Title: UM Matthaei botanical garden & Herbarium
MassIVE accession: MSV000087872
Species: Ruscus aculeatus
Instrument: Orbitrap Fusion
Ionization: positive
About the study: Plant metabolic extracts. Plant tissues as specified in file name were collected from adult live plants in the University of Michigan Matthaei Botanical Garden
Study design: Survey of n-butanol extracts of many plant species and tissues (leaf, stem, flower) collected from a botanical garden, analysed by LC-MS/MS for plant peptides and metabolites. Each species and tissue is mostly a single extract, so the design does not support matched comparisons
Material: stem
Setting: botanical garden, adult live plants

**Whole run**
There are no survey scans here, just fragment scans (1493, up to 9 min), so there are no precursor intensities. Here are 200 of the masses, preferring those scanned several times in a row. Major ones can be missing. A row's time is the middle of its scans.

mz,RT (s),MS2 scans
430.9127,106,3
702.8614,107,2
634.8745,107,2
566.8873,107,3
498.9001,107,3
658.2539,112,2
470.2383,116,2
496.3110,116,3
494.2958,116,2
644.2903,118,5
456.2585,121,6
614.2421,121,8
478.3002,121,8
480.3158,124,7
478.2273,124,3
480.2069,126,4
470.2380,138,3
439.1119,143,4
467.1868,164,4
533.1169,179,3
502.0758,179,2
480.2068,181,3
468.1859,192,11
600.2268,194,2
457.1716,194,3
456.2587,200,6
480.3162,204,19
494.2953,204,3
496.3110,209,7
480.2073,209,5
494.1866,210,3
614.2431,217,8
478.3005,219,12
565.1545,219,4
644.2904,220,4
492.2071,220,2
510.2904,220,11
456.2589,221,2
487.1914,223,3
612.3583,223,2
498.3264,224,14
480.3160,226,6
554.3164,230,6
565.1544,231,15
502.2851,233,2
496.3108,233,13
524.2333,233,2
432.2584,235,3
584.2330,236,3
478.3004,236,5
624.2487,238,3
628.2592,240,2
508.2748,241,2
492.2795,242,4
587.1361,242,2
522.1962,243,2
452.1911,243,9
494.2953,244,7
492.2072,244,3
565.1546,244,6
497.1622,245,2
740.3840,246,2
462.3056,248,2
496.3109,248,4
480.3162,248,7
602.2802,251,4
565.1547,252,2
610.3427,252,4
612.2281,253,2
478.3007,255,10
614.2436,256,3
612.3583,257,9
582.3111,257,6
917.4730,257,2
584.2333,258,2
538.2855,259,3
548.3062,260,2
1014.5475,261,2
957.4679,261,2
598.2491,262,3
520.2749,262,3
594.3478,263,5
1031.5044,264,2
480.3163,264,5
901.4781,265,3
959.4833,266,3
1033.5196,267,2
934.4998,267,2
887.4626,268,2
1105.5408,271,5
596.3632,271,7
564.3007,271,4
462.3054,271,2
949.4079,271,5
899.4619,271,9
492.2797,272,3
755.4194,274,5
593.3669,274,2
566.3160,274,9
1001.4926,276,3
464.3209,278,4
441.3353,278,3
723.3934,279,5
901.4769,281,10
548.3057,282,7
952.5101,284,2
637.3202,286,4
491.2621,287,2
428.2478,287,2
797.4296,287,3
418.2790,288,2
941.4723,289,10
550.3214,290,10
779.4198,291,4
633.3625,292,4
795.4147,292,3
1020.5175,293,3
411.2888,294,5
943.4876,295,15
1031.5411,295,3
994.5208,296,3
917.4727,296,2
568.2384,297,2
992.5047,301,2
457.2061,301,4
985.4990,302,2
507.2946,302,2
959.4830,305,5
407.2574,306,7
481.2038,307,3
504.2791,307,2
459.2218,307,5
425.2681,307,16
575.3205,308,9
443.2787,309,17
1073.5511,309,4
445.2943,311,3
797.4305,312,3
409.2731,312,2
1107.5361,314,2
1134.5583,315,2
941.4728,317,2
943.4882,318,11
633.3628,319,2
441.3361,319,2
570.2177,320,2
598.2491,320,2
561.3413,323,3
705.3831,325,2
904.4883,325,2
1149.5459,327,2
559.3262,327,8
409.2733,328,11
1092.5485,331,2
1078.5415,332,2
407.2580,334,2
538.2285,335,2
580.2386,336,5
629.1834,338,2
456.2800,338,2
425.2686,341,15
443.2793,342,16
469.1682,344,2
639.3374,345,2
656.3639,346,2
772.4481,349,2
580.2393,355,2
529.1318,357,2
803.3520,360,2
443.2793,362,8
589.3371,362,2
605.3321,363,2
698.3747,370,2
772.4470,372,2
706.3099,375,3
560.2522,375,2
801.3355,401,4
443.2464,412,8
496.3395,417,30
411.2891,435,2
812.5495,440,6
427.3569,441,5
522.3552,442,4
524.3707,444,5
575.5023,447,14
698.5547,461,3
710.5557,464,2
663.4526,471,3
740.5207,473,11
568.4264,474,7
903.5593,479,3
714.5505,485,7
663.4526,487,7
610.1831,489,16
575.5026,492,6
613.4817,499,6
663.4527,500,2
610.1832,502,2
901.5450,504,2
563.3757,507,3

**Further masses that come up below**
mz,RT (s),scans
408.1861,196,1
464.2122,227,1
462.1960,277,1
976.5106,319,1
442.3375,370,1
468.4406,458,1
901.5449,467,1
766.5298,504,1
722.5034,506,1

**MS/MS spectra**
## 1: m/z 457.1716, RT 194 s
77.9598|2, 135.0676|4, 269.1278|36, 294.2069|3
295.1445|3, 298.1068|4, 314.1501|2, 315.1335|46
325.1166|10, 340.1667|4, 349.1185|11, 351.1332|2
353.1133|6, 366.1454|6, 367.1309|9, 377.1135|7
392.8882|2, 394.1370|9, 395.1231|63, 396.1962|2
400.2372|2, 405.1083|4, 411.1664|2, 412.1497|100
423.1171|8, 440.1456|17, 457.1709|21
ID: [M+H]+ of C22H24N4O7; a weak lead is NC(=O)CC1NC(=O)C(N)Cc2ccc(O)c(c2)Oc2ccc(cc2)CC(C(=O)O)NC1=O or something close to it. (p = 0.52). Likely class: Carboxylic acids and derivatives.
Candidates for C22H24N4O7 [M+H]+, with the chance of each: NC(=O)CC1NC(=O)C(N)Cc2ccc(O)c(c2)Oc2ccc(cc2)CC(C(=O)O)NC1=O (24%); NC(=O)CC1NC(=O)C(N)Cc2ccc(O)c(c2)Oc2cccc(c2)CC(C(=O)O)NC1=O (24%); something else (52%)
Peak assignments: 269.1278 C16H17N2O2+ (loss of C6H8N2O5); 315.1335 C17H19N2O4+ (loss of C5H6N2O3); 325.1166 C15H19NO7+•; 349.1185 C20H17N2O4+ (loss of C2H8N2O3); 353.1133 C19H17N2O5+ (loss of C3H8N2O2); 366.1454 C20H20N3O4+ (loss of C2H5NO3); 377.1135 C21H17N2O5+; 395.1231 C21H19N2O6+ (loss of CH6N2O); 412.1497 C21H22N3O6+ (loss of CH3NO); 440.1456 C22H22N3O7+ (loss of NH3); 457.1709 C22H25N4O7+ (precursor)

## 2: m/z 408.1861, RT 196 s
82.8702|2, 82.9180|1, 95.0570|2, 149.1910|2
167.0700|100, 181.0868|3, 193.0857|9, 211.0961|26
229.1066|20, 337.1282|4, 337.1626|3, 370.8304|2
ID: [M+NH4]+ of C17H26O10; a weak lead is COc1cc(CC(O)CO)cc(OC)c1OC1OC(CO)C(O)C(O)C1O or something close to it. (p = 0.52).
Candidates for C17H26O10 [M+NH4]+, with the chance of each: COc1cc(CC(O)CO)cc(OC)c1OC1OC(CO)C(O)C(O)C1O (44%); Todatriol glucoside, COc1cc(CC(O)COC2OC(CO)C(O)C(O)C2O)cc(O)c1OC (10%); COc1cc(CC(O)COC2OC(CO)C(O)C(O)C2O)cc(OC)c1O (6%); something else (40%)
Peak assignments: 167.0700 C9H11O3+; 193.0857 C11H13O3+; 211.0961 C11H15O4+ (loss of C6H15NO6); 229.1066 C11H17O5+ (loss of C6H13NO5)

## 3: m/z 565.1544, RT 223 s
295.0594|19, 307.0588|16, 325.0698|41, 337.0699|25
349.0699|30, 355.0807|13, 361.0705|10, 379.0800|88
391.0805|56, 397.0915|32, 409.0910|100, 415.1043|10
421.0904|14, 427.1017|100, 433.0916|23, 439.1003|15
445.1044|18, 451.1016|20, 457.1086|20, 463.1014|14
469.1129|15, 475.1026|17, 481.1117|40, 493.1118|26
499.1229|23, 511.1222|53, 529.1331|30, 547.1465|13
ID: [M+H]+ of Isoschaftoside (C26H28O14); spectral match. O=c1cc(-c2ccc(O)cc2)oc2c(C3OC(CO)C(O)C(O)C3O)c(O)c(C3OCC(O)C(O)C3O)c(O)c12.
Peak assignments: 295.0594 C17H11O5+; 307.0588 C18H11O5+; 325.0698 C18H13O6+; 337.0699 C19H13O6+; 355.0807 C19H15O7+; 397.0915 C21H17O8+ (loss of C5H12O6); 421.0904 C23H17O8+; 427.1017 C22H19O9+ (loss of C4H10O5); 433.0916 C24H17O8+; 439.1003 C23H19O9+; 451.1016 C24H19O9+; 463.1014 C25H19O9+; 469.1129 C24H21O10+; 475.1026 C26H19O9+; 481.1117 C25H21O10+; 493.1118 C26H21O10+; 499.1229 C25H23O11+; 511.1222 C26H23O11+ (loss of 3 H2O); 529.1331 C26H25O12+ (loss of 2 H2O)

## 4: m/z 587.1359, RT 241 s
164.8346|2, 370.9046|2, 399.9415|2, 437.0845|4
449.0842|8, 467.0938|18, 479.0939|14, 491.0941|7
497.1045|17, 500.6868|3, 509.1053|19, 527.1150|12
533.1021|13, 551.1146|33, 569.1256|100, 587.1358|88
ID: Tentative: Schaftoside (C26H28O14, [M+Na]+), O=c1cc(-c2ccc(O)cc2)oc2c(C3OCC(O)C(O)C3O)c(O)c(C3OC(CO)C(O)C(O)C3O)c(O)c12, or a close isomer. Ambiguous: Isoschaftoside (O=c1cc(-c2ccc(O)cc2)oc2c(C3OC(CO)C(O)C(O)C3O)c(O)c(C3OCC(O)C(O)C3O)c(O)c12) fits too. Class: Phenylpropanoids and polyketides > Flavonoids.
Peak assignments: 437.0845 C21H18NaO9+ (loss of C5H10O5); 449.0842 C22H18NaO9+ (loss of C4H10O5); 467.0938 C22H20NaO10+ (loss of C4H8O4); 479.0939 C23H20NaO10+ (loss of C3H8O4); 497.1045 C23H22NaO11+ (loss of C3H6O3); 509.1053 C24H22NaO11+ (loss of C2H6O3); 527.1150 C24H24NaO12+ (loss of C2H4O2); 569.1256 C26H26NaO13+ (loss of H2O); 587.1358 C26H28NaO14+ (precursor)

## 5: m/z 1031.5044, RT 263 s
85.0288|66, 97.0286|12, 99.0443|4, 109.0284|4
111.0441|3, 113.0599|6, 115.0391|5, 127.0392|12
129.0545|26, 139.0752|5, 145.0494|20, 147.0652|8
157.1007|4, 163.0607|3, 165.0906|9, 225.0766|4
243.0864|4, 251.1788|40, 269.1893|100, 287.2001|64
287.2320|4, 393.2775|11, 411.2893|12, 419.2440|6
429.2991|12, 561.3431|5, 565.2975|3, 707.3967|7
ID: [M+H-H2O]+ of C50H80O23; a weak lead is Ruscoside, C=C(CCC1(O)OC2CC3C4CC=C5CC(OC6OCC(O)C(O)C6OC6OC(C)C(O)C(OC7OC(CO)C(O)C(O)C7O)C6O)CC(O)C5(C)C4CCC3(C)C2C1C)COC1OC(CO)C(O)C(O)C1O or something close to it. (p = 0.51). Likely class: Steroids and steroid derivatives.
Peak assignments: 85.0288 C4H5O2+; 97.0286 C5H5O2+; 99.0443 C5H7O2+; 113.0599 C6H9O2+; 115.0391 C5H7O3+; 129.0545 C6H9O3+; 139.0752 C8H11O2+; 145.0494 C6H9O4+; 147.0652 C6H11O4+; 157.1007 C12H13+; 165.0906 C10H13O2+; 251.1788 C19H23+; 269.1893 C19H25O+; 287.2001 C19H27O2+; 393.2775 C27H37O2+; 411.2893 C27H39O3+; 419.2440 C24H35O6+; 429.2991 C27H41O4+; 707.3967 C38H59O12+

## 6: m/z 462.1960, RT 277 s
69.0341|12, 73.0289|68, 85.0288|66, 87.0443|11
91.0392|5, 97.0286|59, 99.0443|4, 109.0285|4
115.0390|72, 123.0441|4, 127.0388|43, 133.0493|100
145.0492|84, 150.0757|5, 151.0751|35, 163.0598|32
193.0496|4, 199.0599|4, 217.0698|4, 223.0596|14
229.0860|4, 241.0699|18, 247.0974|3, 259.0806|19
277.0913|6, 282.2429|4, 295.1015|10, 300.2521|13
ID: [M+NH4]+ of C20H28O11; a weak lead is C=CCc1ccc(O)c(OC2OC(COC3OCC(O)C(O)C3O)C(O)C(O)C2O)c1 or something close to it. (p = 0.51). Likely class: Organooxygen compounds.
Candidates for C20H28O11 [M+NH4]+, with the chance of each: Forsythenside L, C=CCc1ccc(OC2OC(COC3OCC(O)C(O)C3O)C(O)C(O)C2O)c(O)c1 (11%); C=CCc1ccc(O)c(OC2OC(COC3OCC(O)C(O)C3O)C(O)C(O)C2O)c1 (11%); something else (78%)
Peak assignments: 69.0341 C4H5O+; 73.0289 C3H5O2+; 85.0288 C4H5O2+; 87.0443 C4H7O2+; 91.0392 C3H7O3+; 97.0286 C5H5O2+; 115.0390 C5H7O3+; 133.0493 C5H9O4+; 145.0492 C6H9O4+; 150.0757 C5H12NO4+; 151.0751 C9H11O2+; 163.0598 C6H11O5+; 217.0698 C9H13O6+; 223.0596 C11H11O5+; 229.0860 C14H13O3+; 241.0699 C11H13O6+; 259.0806 C11H15O7+; 277.0913 C11H17O8+ (loss of C9H15NO3); 295.1015 C11H19O9+ (loss of C9H13NO2)

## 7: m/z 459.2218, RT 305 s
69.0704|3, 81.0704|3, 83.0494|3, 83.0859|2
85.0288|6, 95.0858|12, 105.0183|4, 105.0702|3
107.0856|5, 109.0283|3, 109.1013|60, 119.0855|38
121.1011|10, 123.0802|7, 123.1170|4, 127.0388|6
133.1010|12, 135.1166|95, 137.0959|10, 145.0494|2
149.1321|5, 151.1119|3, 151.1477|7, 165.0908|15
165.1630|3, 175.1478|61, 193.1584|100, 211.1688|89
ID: [M+H]+ of C22H34O10; a weak lead is CC1=CC(=O)CC(C)(C)C1CCC(C)OC1OC(COC(=O)CC(=O)O)C(O)C(O)C1O or something close to it. (p = 0.70). Likely class: Fatty Acyls.
Peak assignments: 85.0288 C4H5O2+; 95.0858 C7H11+; 107.0856 C8H11+; 109.1013 C8H13+; 119.0855 C9H11+; 121.1011 C9H13+; 123.0802 C8H11O+; 133.1010 C10H13+; 135.1166 C10H15+; 137.0959 C9H13O+; 149.1321 C11H17+; 151.1477 C11H19+; 165.0908 C10H13O2+; 175.1478 C13H19+; 193.1584 C13H21O+; 211.1688 C13H23O2+

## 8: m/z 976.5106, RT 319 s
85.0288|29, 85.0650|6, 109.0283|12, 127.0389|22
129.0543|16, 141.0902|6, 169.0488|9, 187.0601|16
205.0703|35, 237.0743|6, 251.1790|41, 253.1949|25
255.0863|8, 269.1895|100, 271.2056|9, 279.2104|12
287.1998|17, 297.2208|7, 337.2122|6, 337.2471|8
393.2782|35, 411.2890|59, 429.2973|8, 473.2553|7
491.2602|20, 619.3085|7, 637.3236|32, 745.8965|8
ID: [M+NH4]+ of C47H74O20; a weak lead is C=C(CCC1(O)OC2CC3C4CC=C5CC(O)CC(OC6OC(COC(C)=O)C(O)C(O)C6OC6OC(C)C(O)C(O)C6O)C5(C)C4CCC3(C)C2C1C)COC1OC(CO)C(O)C(O)C1O or something close to it. (p = 0.51). Likely class: Steroids and steroid derivatives.
Candidates for C47H74O20 [M+NH4]+, with the chance of each: C=C(CCC1(O)OC2CC3C4CC=C5CC(O)CC(OC6OC(COC(C)=O)C(O)C(O)C6OC6OC(C)C(O)C(O)C6O)C5(C)C4CCC3(C)C2C1C)COC1OC(CO)C(O)C(O)C1O (39%); something else (61%)
Peak assignments: 85.0288 C4H5O2+; 85.0650 C5H9O+; 109.0283 C6H5O2+; 129.0543 C6H9O3+; 141.0902 C8H13O2+; 169.0488 C8H9O4+; 187.0601 C8H11O5+; 205.0703 C8H13O6+; 251.1790 C19H23+; 253.1949 C19H25+; 255.0863 C12H15O6+; 269.1895 C19H25O+; 271.2056 C19H27O+; 279.2104 C21H27+; 287.1998 C19H27O2+; 297.2208 C21H29O+; 393.2782 C27H37O2+; 411.2890 C27H39O3+; 491.2602 C37H33N+•; 619.3085 C33H47O11+; 637.3236 C33H49O12+

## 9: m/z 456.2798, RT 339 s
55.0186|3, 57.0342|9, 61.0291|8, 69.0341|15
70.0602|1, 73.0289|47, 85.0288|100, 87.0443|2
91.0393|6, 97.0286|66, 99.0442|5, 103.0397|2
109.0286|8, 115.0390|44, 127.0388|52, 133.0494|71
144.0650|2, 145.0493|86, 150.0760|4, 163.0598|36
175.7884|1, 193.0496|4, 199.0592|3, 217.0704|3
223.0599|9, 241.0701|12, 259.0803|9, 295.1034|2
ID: [M+NH4]+ of C20H38O10; a weak lead is CCCCCCCCOC1OC(COC2OC(C)C(O)C(O)C2O)C(O)C(O)C1O or something close to it. (p = 0.52). Likely class: Fatty Acyls.
Peak assignments: 57.0342 C3H5O+; 61.0291 C2H5O2+; 69.0341 C4H5O+; 73.0289 C3H5O2+; 85.0288 C4H5O2+; 91.0393 C3H7O3+; 97.0286 C5H5O2+; 99.0442 C5H7O2+; 109.0286 C6H5O2+; 115.0390 C5H7O3+; 133.0494 C5H9O4+; 145.0493 C6H9O4+; 163.0598 C6H11O5+; 223.0599 C11H11O5+; 241.0701 C11H13O6+

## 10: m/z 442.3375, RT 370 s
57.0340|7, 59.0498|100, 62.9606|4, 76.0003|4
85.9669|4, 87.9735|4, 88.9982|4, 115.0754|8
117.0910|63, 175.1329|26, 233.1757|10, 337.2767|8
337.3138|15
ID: [M+NH4]+ of C21H44O8, probably PPG (7), CC(O)COC(C)COC(C)COC(C)COC(C)COC(C)COC(C)CO. (p = 0.84). Likely class: Organooxygen compounds.
Candidates for C21H44O8 [M+NH4]+, with the chance of each: PPG (7), CC(O)COC(C)COC(C)COC(C)COC(C)COC(C)COC(C)CO (84%); CC(O)COCC(C)OCC(C)OCC(C)OCC(C)OCC(C)OCC(C)O (3%); something else (13%)
Peak assignments: 57.0340 C3H5O+; 59.0498 C3H7O+; 115.0754 C6H11O2+; 117.0910 C6H13O2+; 175.1329 C9H19O3+

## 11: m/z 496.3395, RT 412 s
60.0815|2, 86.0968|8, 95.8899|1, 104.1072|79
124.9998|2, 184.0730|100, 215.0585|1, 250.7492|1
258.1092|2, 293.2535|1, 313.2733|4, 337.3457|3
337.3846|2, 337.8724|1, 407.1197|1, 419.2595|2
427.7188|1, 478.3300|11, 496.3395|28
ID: [M+H]+ of LPC 16:0, C24H50NO7P (rule-based lipid annotation).
Peak assignments: 86.0968 C5H12N+; 104.1072 C5H14NO+; 184.0730 C5H15NO4P+; 478.3300 C24H49NO6P+ (loss of H2O); 496.3395 C24H51NO7P+ (precursor)

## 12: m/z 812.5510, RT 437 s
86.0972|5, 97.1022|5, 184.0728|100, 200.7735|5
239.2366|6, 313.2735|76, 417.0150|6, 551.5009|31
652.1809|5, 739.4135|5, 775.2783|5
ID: Lipid: SQDG 16:0_16:0 (C41H78O12S, [M+NH4]+).
Peak assignments: 239.2366 C16H31O+; 313.2735 C19H37O3+; 551.5009 C35H67O4+

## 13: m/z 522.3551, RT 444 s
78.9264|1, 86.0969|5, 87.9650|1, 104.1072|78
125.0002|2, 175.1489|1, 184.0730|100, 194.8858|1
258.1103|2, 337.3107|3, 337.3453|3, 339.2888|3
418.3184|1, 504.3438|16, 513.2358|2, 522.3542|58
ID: Fragments are those of a lysophosphatidylcholine. Mass fits LPC 18:1, C26H52NO7P, as [M+H]+.
Peak assignments: 86.0969 C5H12N+; 104.1072 C5H14NO+; 184.0730 C5H15NO4P+; 504.3438 C26H51NO6P+ (loss of H2O); 522.3542 C26H53NO7P+ (precursor)

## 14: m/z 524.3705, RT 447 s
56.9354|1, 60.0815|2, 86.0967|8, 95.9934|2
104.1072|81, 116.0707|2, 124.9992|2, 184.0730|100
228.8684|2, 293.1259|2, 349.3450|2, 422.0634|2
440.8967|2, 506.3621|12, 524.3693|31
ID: [M+H]+ of LPC 18:0, C26H54NO7P (rule-based lipid annotation).
Peak assignments: 86.0967 C5H12N+; 104.1072 C5H14NO+; 184.0730 C5H15NO4P+; 506.3621 C26H53NO6P+ (loss of H2O); 524.3693 C26H55NO7P+ (precursor)

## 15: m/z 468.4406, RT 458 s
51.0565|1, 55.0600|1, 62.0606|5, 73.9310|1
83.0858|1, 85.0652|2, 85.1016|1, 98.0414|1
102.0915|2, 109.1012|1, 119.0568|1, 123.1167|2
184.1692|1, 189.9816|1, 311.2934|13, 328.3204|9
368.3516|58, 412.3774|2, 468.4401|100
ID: [M+H]+ of C29H57NO3; probably CCCCCCCCCCCCCCCCCC(=O)OCCN1C(C)(C)CC(O)CC1(C)C or a near isomer. (p = 0.70). Likely class: Fatty Acyls.
Peak assignments: 62.0606 C2H8NO+; 102.0915 C5H12NO+; 311.2934 C20H39O2+ (loss of C9H19NO); 328.3204 C20H42NO2+ (loss of C9H16O); 368.3516 C23H46NO2+ (loss of C6H12O); 468.4401 C29H58NO3+ (precursor)

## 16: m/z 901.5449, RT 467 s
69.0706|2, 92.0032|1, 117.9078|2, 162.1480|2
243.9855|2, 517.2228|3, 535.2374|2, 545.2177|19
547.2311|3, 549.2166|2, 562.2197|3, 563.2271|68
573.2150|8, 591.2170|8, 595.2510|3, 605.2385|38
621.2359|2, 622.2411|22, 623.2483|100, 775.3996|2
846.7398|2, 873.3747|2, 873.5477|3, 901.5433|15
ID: [M+H]+ of C55H72N4O7; a weak lead is C=CC1=C(C)C2=NC1=CC1=NC(=C(CC)C1=CO)C=c1[nH]c3c(c1C)C(=O)C(O)(C(=O)OC)C=3C1=NC(=C2)C(C)C1CCC(=O)OCC=C(C)CCCC(C)CCCC(C)CCCC(C)C or something close to it. (p = 0.50).
Peak assignments: 545.2177 C33H29N4O4+; 563.2271 C33H31N4O5+; 605.2385 C35H33N4O6+; 622.2411 C35H34N4O7+•; 623.2483 C35H35N4O7+; 901.5433 C55H73N4O7+ (precursor)

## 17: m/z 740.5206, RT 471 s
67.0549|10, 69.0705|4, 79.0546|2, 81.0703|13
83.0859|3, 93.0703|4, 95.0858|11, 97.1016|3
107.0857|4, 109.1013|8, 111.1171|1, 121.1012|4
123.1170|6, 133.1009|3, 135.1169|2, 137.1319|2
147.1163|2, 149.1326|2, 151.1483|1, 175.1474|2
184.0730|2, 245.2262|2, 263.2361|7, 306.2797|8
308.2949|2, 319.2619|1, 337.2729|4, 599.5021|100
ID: [M+H]+ of PE 36:4, C41H74NO8P (rule-based lipid annotation).
Peak assignments: 67.0549 C5H7+; 81.0703 C6H9+; 95.0858 C7H11+; 109.1013 C8H13+; 123.1170 C9H15+; 263.2361 C18H31O+; 306.2797 C20H36NO+; 599.5021 C39H67O4+ (loss of C2H8NO4P)

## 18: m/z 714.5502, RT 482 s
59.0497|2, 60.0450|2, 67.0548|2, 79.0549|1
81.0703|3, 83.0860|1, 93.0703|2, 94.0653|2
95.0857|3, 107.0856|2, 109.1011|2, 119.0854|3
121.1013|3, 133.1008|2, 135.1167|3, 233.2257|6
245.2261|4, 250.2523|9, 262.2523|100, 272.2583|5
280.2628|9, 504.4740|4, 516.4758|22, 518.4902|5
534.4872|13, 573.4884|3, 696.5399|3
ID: Tentatively the lipid HexCer 34:2;O3 (C40H75NO9, [M+H]+). (p = 0.63).
Peak assignments: 233.2257 C17H29+; 245.2261 C18H29+; 250.2523 C17H32N+; 262.2523 C18H32N+; 272.2583 C16H34NO2+; 280.2628 C18H34NO+; 516.4758 C34H62NO2+ (loss of C6H14O7); 534.4872 C34H64NO3+ (loss of C6H12O6)

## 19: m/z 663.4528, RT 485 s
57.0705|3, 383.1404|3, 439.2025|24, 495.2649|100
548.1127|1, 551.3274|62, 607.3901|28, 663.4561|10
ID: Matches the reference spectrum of Tris(2,4-di-tert-butylphenyl)phosphate. Formula C42H63O4P, ion [M+H]+, structure c1(C(C)(C)C)cc(C(C)(C)C)ccc1OP(=O)(Oc1ccc(C(C)(C)C)cc1C(C)(C)C)Oc1ccc(C(C)(C)C)cc1C(C)(C)C.
Peak assignments: 383.1404 C22H24O4P+; 439.2025 C26H32O4P+; 495.2649 C30H40O4P+ (loss of C12H24); 551.3274 C34H48O4P+ (loss of C8H16); 607.3901 C38H56O4P+ (loss of C4H8); 663.4561 C42H64O4P+ (precursor)

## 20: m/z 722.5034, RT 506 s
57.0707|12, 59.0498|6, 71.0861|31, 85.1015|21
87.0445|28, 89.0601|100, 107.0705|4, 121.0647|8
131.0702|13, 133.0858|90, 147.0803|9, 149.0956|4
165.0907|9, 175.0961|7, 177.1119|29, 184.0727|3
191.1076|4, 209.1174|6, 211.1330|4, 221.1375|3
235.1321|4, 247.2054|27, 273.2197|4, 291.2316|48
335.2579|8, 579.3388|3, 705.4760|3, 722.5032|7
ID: [M+NH4]+ of C37H68O12; a weak lead is CCCCCCCCCc1ccc(OCCOCCOCCOCCOCCOCCOCCOCCOCCOCCOCCO)cc1 or something close to it. (p = 0.52). Likely class: Phenol ethers.
Candidates for C37H68O12 [M+NH4]+, with the chance of each: CCCCCCCCCc1ccc(OCCOCCOCCOCCOCCOCCOCCOCCOCCOCCOCCO)cc1 (37%); CCCCCCC(C)(C)c1ccc(OCCOCCOCCOCCOCCOCCOCCOCCOCCOCCOCCO)cc1 (11%); CCC(C)CCC(CC)c1ccc(OCCOCCOCCOCCOCCOCCOCCOCCOCCOCCOCCO)cc1 (6%); something else (46%)
Peak assignments: 57.0707 C4H9+; 59.0498 C3H7O+; 71.0861 C5H11+; 85.1015 C6H13+; 87.0445 C4H7O2+; 89.0601 C4H9O2+; 107.0705 C4H11O3+; 121.0647 C8H9O+; 131.0702 C6H11O3+; 133.0858 C6H13O3+; 147.0803 C10H11O+; 165.0907 C10H13O2+; 175.0961 C8H15O4+; 177.1119 C8H17O4+; 209.1174 C12H17O3+; 211.1330 C12H19O3+; 247.2054 C17H27O+; 291.2316 C19H31O2+; 335.2579 C21H35O3+; 722.5032 C37H72NO12+ (precursor)

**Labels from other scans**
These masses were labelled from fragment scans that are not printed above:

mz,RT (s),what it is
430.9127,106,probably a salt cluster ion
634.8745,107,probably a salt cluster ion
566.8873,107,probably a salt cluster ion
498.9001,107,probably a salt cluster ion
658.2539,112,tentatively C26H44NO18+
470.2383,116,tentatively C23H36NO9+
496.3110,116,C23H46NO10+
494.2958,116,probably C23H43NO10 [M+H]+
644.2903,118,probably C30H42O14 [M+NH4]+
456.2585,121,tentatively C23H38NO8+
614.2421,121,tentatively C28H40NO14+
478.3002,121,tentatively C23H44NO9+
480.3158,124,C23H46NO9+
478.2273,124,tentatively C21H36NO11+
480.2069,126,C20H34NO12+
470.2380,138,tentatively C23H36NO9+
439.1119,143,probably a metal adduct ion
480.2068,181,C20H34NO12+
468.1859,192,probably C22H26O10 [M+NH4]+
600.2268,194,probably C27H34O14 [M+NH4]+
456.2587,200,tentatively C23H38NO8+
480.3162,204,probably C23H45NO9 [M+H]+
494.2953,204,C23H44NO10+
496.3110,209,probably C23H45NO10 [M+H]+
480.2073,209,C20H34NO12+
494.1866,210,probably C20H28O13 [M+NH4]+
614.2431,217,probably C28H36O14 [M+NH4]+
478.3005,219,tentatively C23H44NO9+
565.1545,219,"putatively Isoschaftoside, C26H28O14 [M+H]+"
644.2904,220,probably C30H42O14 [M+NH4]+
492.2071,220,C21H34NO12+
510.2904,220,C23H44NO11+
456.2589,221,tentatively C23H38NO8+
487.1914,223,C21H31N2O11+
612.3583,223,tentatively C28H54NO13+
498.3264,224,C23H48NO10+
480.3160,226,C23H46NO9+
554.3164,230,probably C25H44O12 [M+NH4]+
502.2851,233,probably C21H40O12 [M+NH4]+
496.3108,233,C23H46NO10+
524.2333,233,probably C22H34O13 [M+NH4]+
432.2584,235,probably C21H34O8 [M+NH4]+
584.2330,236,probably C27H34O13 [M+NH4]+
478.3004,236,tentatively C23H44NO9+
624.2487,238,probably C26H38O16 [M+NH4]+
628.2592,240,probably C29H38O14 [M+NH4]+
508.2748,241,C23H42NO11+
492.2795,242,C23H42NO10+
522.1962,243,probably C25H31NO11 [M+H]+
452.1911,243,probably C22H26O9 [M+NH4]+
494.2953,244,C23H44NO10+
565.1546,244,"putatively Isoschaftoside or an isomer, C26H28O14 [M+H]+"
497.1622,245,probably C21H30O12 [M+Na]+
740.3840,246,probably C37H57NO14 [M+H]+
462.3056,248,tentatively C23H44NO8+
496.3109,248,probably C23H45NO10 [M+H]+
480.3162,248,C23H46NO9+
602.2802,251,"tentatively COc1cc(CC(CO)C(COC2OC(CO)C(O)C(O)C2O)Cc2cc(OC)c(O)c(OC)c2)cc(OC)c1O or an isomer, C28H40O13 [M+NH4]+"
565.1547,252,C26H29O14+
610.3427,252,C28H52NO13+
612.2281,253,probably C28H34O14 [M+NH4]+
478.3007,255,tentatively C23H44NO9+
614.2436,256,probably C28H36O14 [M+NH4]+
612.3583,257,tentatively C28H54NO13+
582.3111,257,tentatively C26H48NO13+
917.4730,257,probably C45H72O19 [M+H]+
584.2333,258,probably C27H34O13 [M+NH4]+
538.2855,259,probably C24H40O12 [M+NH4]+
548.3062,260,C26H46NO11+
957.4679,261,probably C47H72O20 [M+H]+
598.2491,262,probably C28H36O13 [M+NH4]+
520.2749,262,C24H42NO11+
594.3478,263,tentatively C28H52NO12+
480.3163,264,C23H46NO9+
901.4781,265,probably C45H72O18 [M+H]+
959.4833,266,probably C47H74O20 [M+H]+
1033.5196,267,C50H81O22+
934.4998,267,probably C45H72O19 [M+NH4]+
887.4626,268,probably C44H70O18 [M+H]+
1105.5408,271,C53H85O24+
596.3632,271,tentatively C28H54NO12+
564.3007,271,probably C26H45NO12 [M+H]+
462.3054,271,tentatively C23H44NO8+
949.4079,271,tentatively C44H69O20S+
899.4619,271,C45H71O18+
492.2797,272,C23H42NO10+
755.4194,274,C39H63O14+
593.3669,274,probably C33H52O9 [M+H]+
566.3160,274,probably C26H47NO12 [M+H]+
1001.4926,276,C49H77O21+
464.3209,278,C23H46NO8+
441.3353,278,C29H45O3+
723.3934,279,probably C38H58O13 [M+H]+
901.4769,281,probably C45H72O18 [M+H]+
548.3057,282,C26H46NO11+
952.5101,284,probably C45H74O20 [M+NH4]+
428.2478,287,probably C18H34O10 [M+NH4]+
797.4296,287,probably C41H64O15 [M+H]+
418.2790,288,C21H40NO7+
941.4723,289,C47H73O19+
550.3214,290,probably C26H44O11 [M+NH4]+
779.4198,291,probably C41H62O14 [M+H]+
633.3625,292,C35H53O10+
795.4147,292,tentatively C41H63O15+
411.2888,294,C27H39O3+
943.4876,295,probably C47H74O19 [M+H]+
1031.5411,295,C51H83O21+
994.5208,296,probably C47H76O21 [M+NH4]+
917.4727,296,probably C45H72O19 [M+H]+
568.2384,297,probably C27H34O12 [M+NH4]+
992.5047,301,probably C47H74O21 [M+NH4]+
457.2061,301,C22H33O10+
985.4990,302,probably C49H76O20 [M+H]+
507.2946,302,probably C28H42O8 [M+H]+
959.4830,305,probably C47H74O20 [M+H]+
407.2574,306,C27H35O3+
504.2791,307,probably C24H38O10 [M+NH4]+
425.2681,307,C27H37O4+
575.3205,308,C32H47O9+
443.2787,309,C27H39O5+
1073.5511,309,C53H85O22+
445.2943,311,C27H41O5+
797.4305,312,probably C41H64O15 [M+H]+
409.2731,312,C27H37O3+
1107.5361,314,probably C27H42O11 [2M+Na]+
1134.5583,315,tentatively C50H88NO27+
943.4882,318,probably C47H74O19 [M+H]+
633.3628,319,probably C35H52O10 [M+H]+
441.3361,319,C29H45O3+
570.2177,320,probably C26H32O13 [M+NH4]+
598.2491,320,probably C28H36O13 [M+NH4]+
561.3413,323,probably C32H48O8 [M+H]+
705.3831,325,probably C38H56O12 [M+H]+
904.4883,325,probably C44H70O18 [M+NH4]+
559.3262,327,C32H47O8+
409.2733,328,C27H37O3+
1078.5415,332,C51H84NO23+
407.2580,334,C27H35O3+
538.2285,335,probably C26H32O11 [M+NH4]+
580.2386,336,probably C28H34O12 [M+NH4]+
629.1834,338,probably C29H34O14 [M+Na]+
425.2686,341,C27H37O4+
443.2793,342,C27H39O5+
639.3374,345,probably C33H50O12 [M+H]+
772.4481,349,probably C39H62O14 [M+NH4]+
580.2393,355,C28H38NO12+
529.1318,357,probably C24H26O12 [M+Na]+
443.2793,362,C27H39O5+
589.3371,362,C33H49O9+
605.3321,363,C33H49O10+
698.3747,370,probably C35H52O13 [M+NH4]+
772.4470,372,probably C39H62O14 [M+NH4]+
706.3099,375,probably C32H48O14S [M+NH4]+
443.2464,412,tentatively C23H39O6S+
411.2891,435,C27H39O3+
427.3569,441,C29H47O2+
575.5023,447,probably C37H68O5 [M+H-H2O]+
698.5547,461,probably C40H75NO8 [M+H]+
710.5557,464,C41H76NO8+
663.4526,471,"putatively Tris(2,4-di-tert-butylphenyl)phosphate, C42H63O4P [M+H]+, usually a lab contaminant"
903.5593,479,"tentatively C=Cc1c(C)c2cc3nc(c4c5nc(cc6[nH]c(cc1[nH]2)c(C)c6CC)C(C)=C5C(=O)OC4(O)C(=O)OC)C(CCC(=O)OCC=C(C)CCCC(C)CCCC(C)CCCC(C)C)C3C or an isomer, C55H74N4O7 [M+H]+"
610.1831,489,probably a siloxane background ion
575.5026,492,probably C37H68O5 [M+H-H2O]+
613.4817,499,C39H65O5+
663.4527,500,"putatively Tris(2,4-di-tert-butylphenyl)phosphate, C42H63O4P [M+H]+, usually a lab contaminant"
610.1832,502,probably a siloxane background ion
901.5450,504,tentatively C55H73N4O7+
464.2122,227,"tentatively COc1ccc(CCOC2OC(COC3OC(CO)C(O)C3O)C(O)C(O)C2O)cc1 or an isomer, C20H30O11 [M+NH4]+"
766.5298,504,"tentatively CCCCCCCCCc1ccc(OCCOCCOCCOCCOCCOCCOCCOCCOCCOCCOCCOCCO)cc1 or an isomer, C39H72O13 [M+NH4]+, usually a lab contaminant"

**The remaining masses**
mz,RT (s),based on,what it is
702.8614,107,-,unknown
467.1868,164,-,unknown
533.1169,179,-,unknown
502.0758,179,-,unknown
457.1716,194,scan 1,"tentatively NC(=O)CC1NC(=O)C(N)Cc2ccc(O)c(c2)Oc2ccc(cc2)CC(C(=O)O)NC1=O or an isomer, C22H24N4O7 [M+H]+"
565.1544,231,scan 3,"putatively Isoschaftoside, C26H28O14 [M+H]+"
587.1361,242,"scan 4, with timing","tentatively Schaftoside or an isomer, C26H28O14 [M+Na]+, though it may just be [M+Na]+ of the molecule that gives 565.1546 (putatively Isoschaftoside or an isomer)"
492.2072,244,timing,probably [M+NH4]+ of the molecule that gives 497.1622 (C21H30O12)
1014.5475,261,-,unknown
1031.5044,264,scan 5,"tentatively Ruscoside or an isomer, C50H80O23 [M+H-H2O]+"
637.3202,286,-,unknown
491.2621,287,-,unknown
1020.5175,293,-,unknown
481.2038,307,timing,probably [M+Na]+ of the molecule that gives 459.2218 (C22H34O10)
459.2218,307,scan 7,"tentatively CC1=CC(=O)CC(C)(C)C1CCC(C)OC1OC(COC(=O)CC(=O)O)C(O)C(O)C1O or an isomer, C22H34O10 [M+H]+"
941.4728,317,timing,probably [M+H-H2O]+ of the molecule that gives 976.5106 (C47H74O20)
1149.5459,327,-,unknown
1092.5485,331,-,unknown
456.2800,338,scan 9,"tentatively CCCCCCCCOC1OC(COC2OC(C)C(O)C(O)C2O)C(O)C(O)C1O or an isomer, C20H38O10 [M+NH4]+"
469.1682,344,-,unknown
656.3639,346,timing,probably [M+NH4]+ of the molecule that gives 639.3374 (C33H50O12)
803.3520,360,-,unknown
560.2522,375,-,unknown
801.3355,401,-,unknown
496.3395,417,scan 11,"LPC 16:0, C24H50NO7P [M+H]+"
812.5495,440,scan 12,"SQDG 16:0_16:0, C41H78O12S [M+NH4]+"
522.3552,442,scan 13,"LPC 18:1, C26H52NO7P [M+H]+"
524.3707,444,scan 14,"LPC 18:0, C26H54NO7P [M+H]+"
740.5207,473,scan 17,"PE 36:4, C41H74NO8P [M+H]+"
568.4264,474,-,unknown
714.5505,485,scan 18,"tentatively HexCer 34:2;O3, C40H75NO9 [M+H]+"
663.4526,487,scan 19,"putatively Tris(2,4-di-tert-butylphenyl)phosphate, C42H63O4P [M+H]+, usually a lab contaminant"
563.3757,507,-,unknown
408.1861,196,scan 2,"tentatively COc1cc(CC(O)CO)cc(OC)c1OC1OC(CO)C(O)C(O)C1O or an isomer, C17H26O10 [M+NH4]+"
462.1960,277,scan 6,"tentatively C=CCc1ccc(O)c(OC2OC(COC3OCC(O)C(O)C3O)C(O)C(O)C2O)c1 or an isomer, C20H28O11 [M+NH4]+"
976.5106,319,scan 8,"tentatively C=C(CCC1(O)OC2CC3C4CC=C5CC(O)CC(OC6OC(COC(C)=O)C(O)C(O)C6OC6OC(C)C(O)C(O)C6O)C5(C)C4CCC3(C)C2C1C)COC1OC(CO)C(O)C(O)C1O or an isomer, C47H74O20 [M+NH4]+"
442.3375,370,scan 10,"likely PPG (7), C21H44O8 [M+NH4]+, usually a lab contaminant"
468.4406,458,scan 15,"likely CCCCCCCCCCCCCCCCCC(=O)OCCN1C(C)(C)CC(O)CC1(C)C or an isomer, C29H57NO3 [M+H]+, usually a lab contaminant"
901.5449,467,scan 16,"tentatively C=CC1=C(C)C2=NC1=CC1=NC(=C(CC)C1=CO)C=c1[nH]c3c(c1C)C(=O)C(O)(C(=O)OC)C=3C1=NC(=C2)C(C)C1CCC(=O)OCC=C(C)CCCC(C)CCCC(C)CCCC(C)C or an isomer, C55H72N4O7 [M+H]+"
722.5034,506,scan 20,"tentatively CCCCCCCCCc1ccc(OCCOCCOCCOCCOCCOCCOCCOCCOCCOCCOCCO)cc1 or an isomer, C37H68O12 [M+NH4]+, usually a lab contaminant"

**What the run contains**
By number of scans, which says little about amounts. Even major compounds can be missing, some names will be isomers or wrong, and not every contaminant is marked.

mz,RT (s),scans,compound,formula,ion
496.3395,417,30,LPC 16:0,C24H50NO7P,[M+H]+
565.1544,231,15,putatively Isoschaftoside,C26H28O14,[M+H]+
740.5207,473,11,PE 36:4,C41H74NO8P,[M+H]+
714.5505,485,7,tentatively HexCer 34:2;O3,C40H75NO9,[M+H]+
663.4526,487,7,"putatively Tris(2,4-di-tert-butylphenyl)phosphate, usually a lab contaminant",C42H63O4P,[M+H]+
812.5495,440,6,SQDG 16:0_16:0,C41H78O12S,[M+NH4]+
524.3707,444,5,LPC 18:0,C26H54NO7P,[M+H]+
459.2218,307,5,tentatively CC1=CC(=O)CC(C)(C)C1CCC(C)OC1OC(COC(=O)CC(=O)O)C(O)C(O)C1O or an isomer,C22H34O10,[M+H]+
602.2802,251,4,tentatively COc1cc(CC(CO)C(COC2OC(CO)C(O)C(O)C2O)Cc2cc(OC)c(O)c(OC)c2)cc(OC)c1O or an isomer,C28H40O13,[M+NH4]+
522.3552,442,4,LPC 18:1,C26H52NO7P,[M+H]+
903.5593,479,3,tentatively C=Cc1c(C)c2cc3nc(c4c5nc(cc6[nH]c(cc1[nH]2)c(C)c6CC)C(C)=C5C(=O)OC4(O)C(=O)OC)C(CCC(=O)OCC=C(C)CCCC(C)CCCC(C)CCCC(C)C)C3C or an isomer,C55H74N4O7,[M+H]+
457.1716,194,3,tentatively NC(=O)CC1NC(=O)C(N)Cc2ccc(O)c(c2)Oc2ccc(cc2)CC(C(=O)O)NC1=O or an isomer,C22H24N4O7,[M+H]+
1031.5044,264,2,tentatively Ruscoside or an isomer,C50H80O23,[M+H-H2O]+
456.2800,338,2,tentatively CCCCCCCCOC1OC(COC2OC(C)C(O)C(O)C2O)C(O)C(O)C1O or an isomer,C20H38O10,[M+NH4]+
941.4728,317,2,tentatively C=C(CCC1(O)OC2CC3C4CC=C5CC(O)CC(OC6OC(COC(C)=O)C(O)C(O)C6OC6OC(C)C(O)C(O)C6O)C5(C)C4CCC3(C)C2C1C)COC1OC(CO)C(O)C(O)C1O or an isomer,C47H74O20,probably [M+H-H2O]+
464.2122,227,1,tentatively COc1ccc(CCOC2OC(COC3OC(CO)C(O)C3O)C(O)C(O)C2O)cc1 or an isomer,C20H30O11,[M+NH4]+
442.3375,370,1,"likely PPG (7), usually a lab contaminant",C21H44O8,[M+NH4]+
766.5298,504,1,"tentatively CCCCCCCCCc1ccc(OCCOCCOCCOCCOCCOCCOCCOCCOCCOCCOCCOCCO)cc1 or an isomer, usually a lab contaminant",C39H72O13,[M+NH4]+
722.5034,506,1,"tentatively CCCCCCCCCc1ccc(OCCOCCOCCOCCOCCOCCOCCOCCOCCOCCOCCO)cc1 or an isomer, usually a lab contaminant",C37H68O12,[M+NH4]+
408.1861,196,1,tentatively COc1cc(CC(O)CO)cc(OC)c1OC1OC(CO)C(O)C(O)C1O or an isomer,C17H26O10,[M+NH4]+
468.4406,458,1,"likely CCCCCCCCCCCCCCCCCC(=O)OCCN1C(C)(C)CC(O)CC1(C)C or an isomer, usually a lab contaminant",C29H57NO3,[M+H]+
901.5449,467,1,tentatively C=CC1=C(C)C2=NC1=CC1=NC(=C(CC)C1=CO)C=c1[nH]c3c(c1C)C(=O)C(O)(C(=O)OC)C=3C1=NC(=C2)C(C)C1CCC(=O)OCC=C(C)CCCC(C)CCCC(C)CCCC(C)C or an isomer,C55H72N4O7,[M+H]+
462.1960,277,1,tentatively C=CCc1ccc(O)c(OC2OC(COC3OCC(O)C(O)C3O)C(O)C(O)C2O)c1 or an isomer,C20H28O11,[M+NH4]+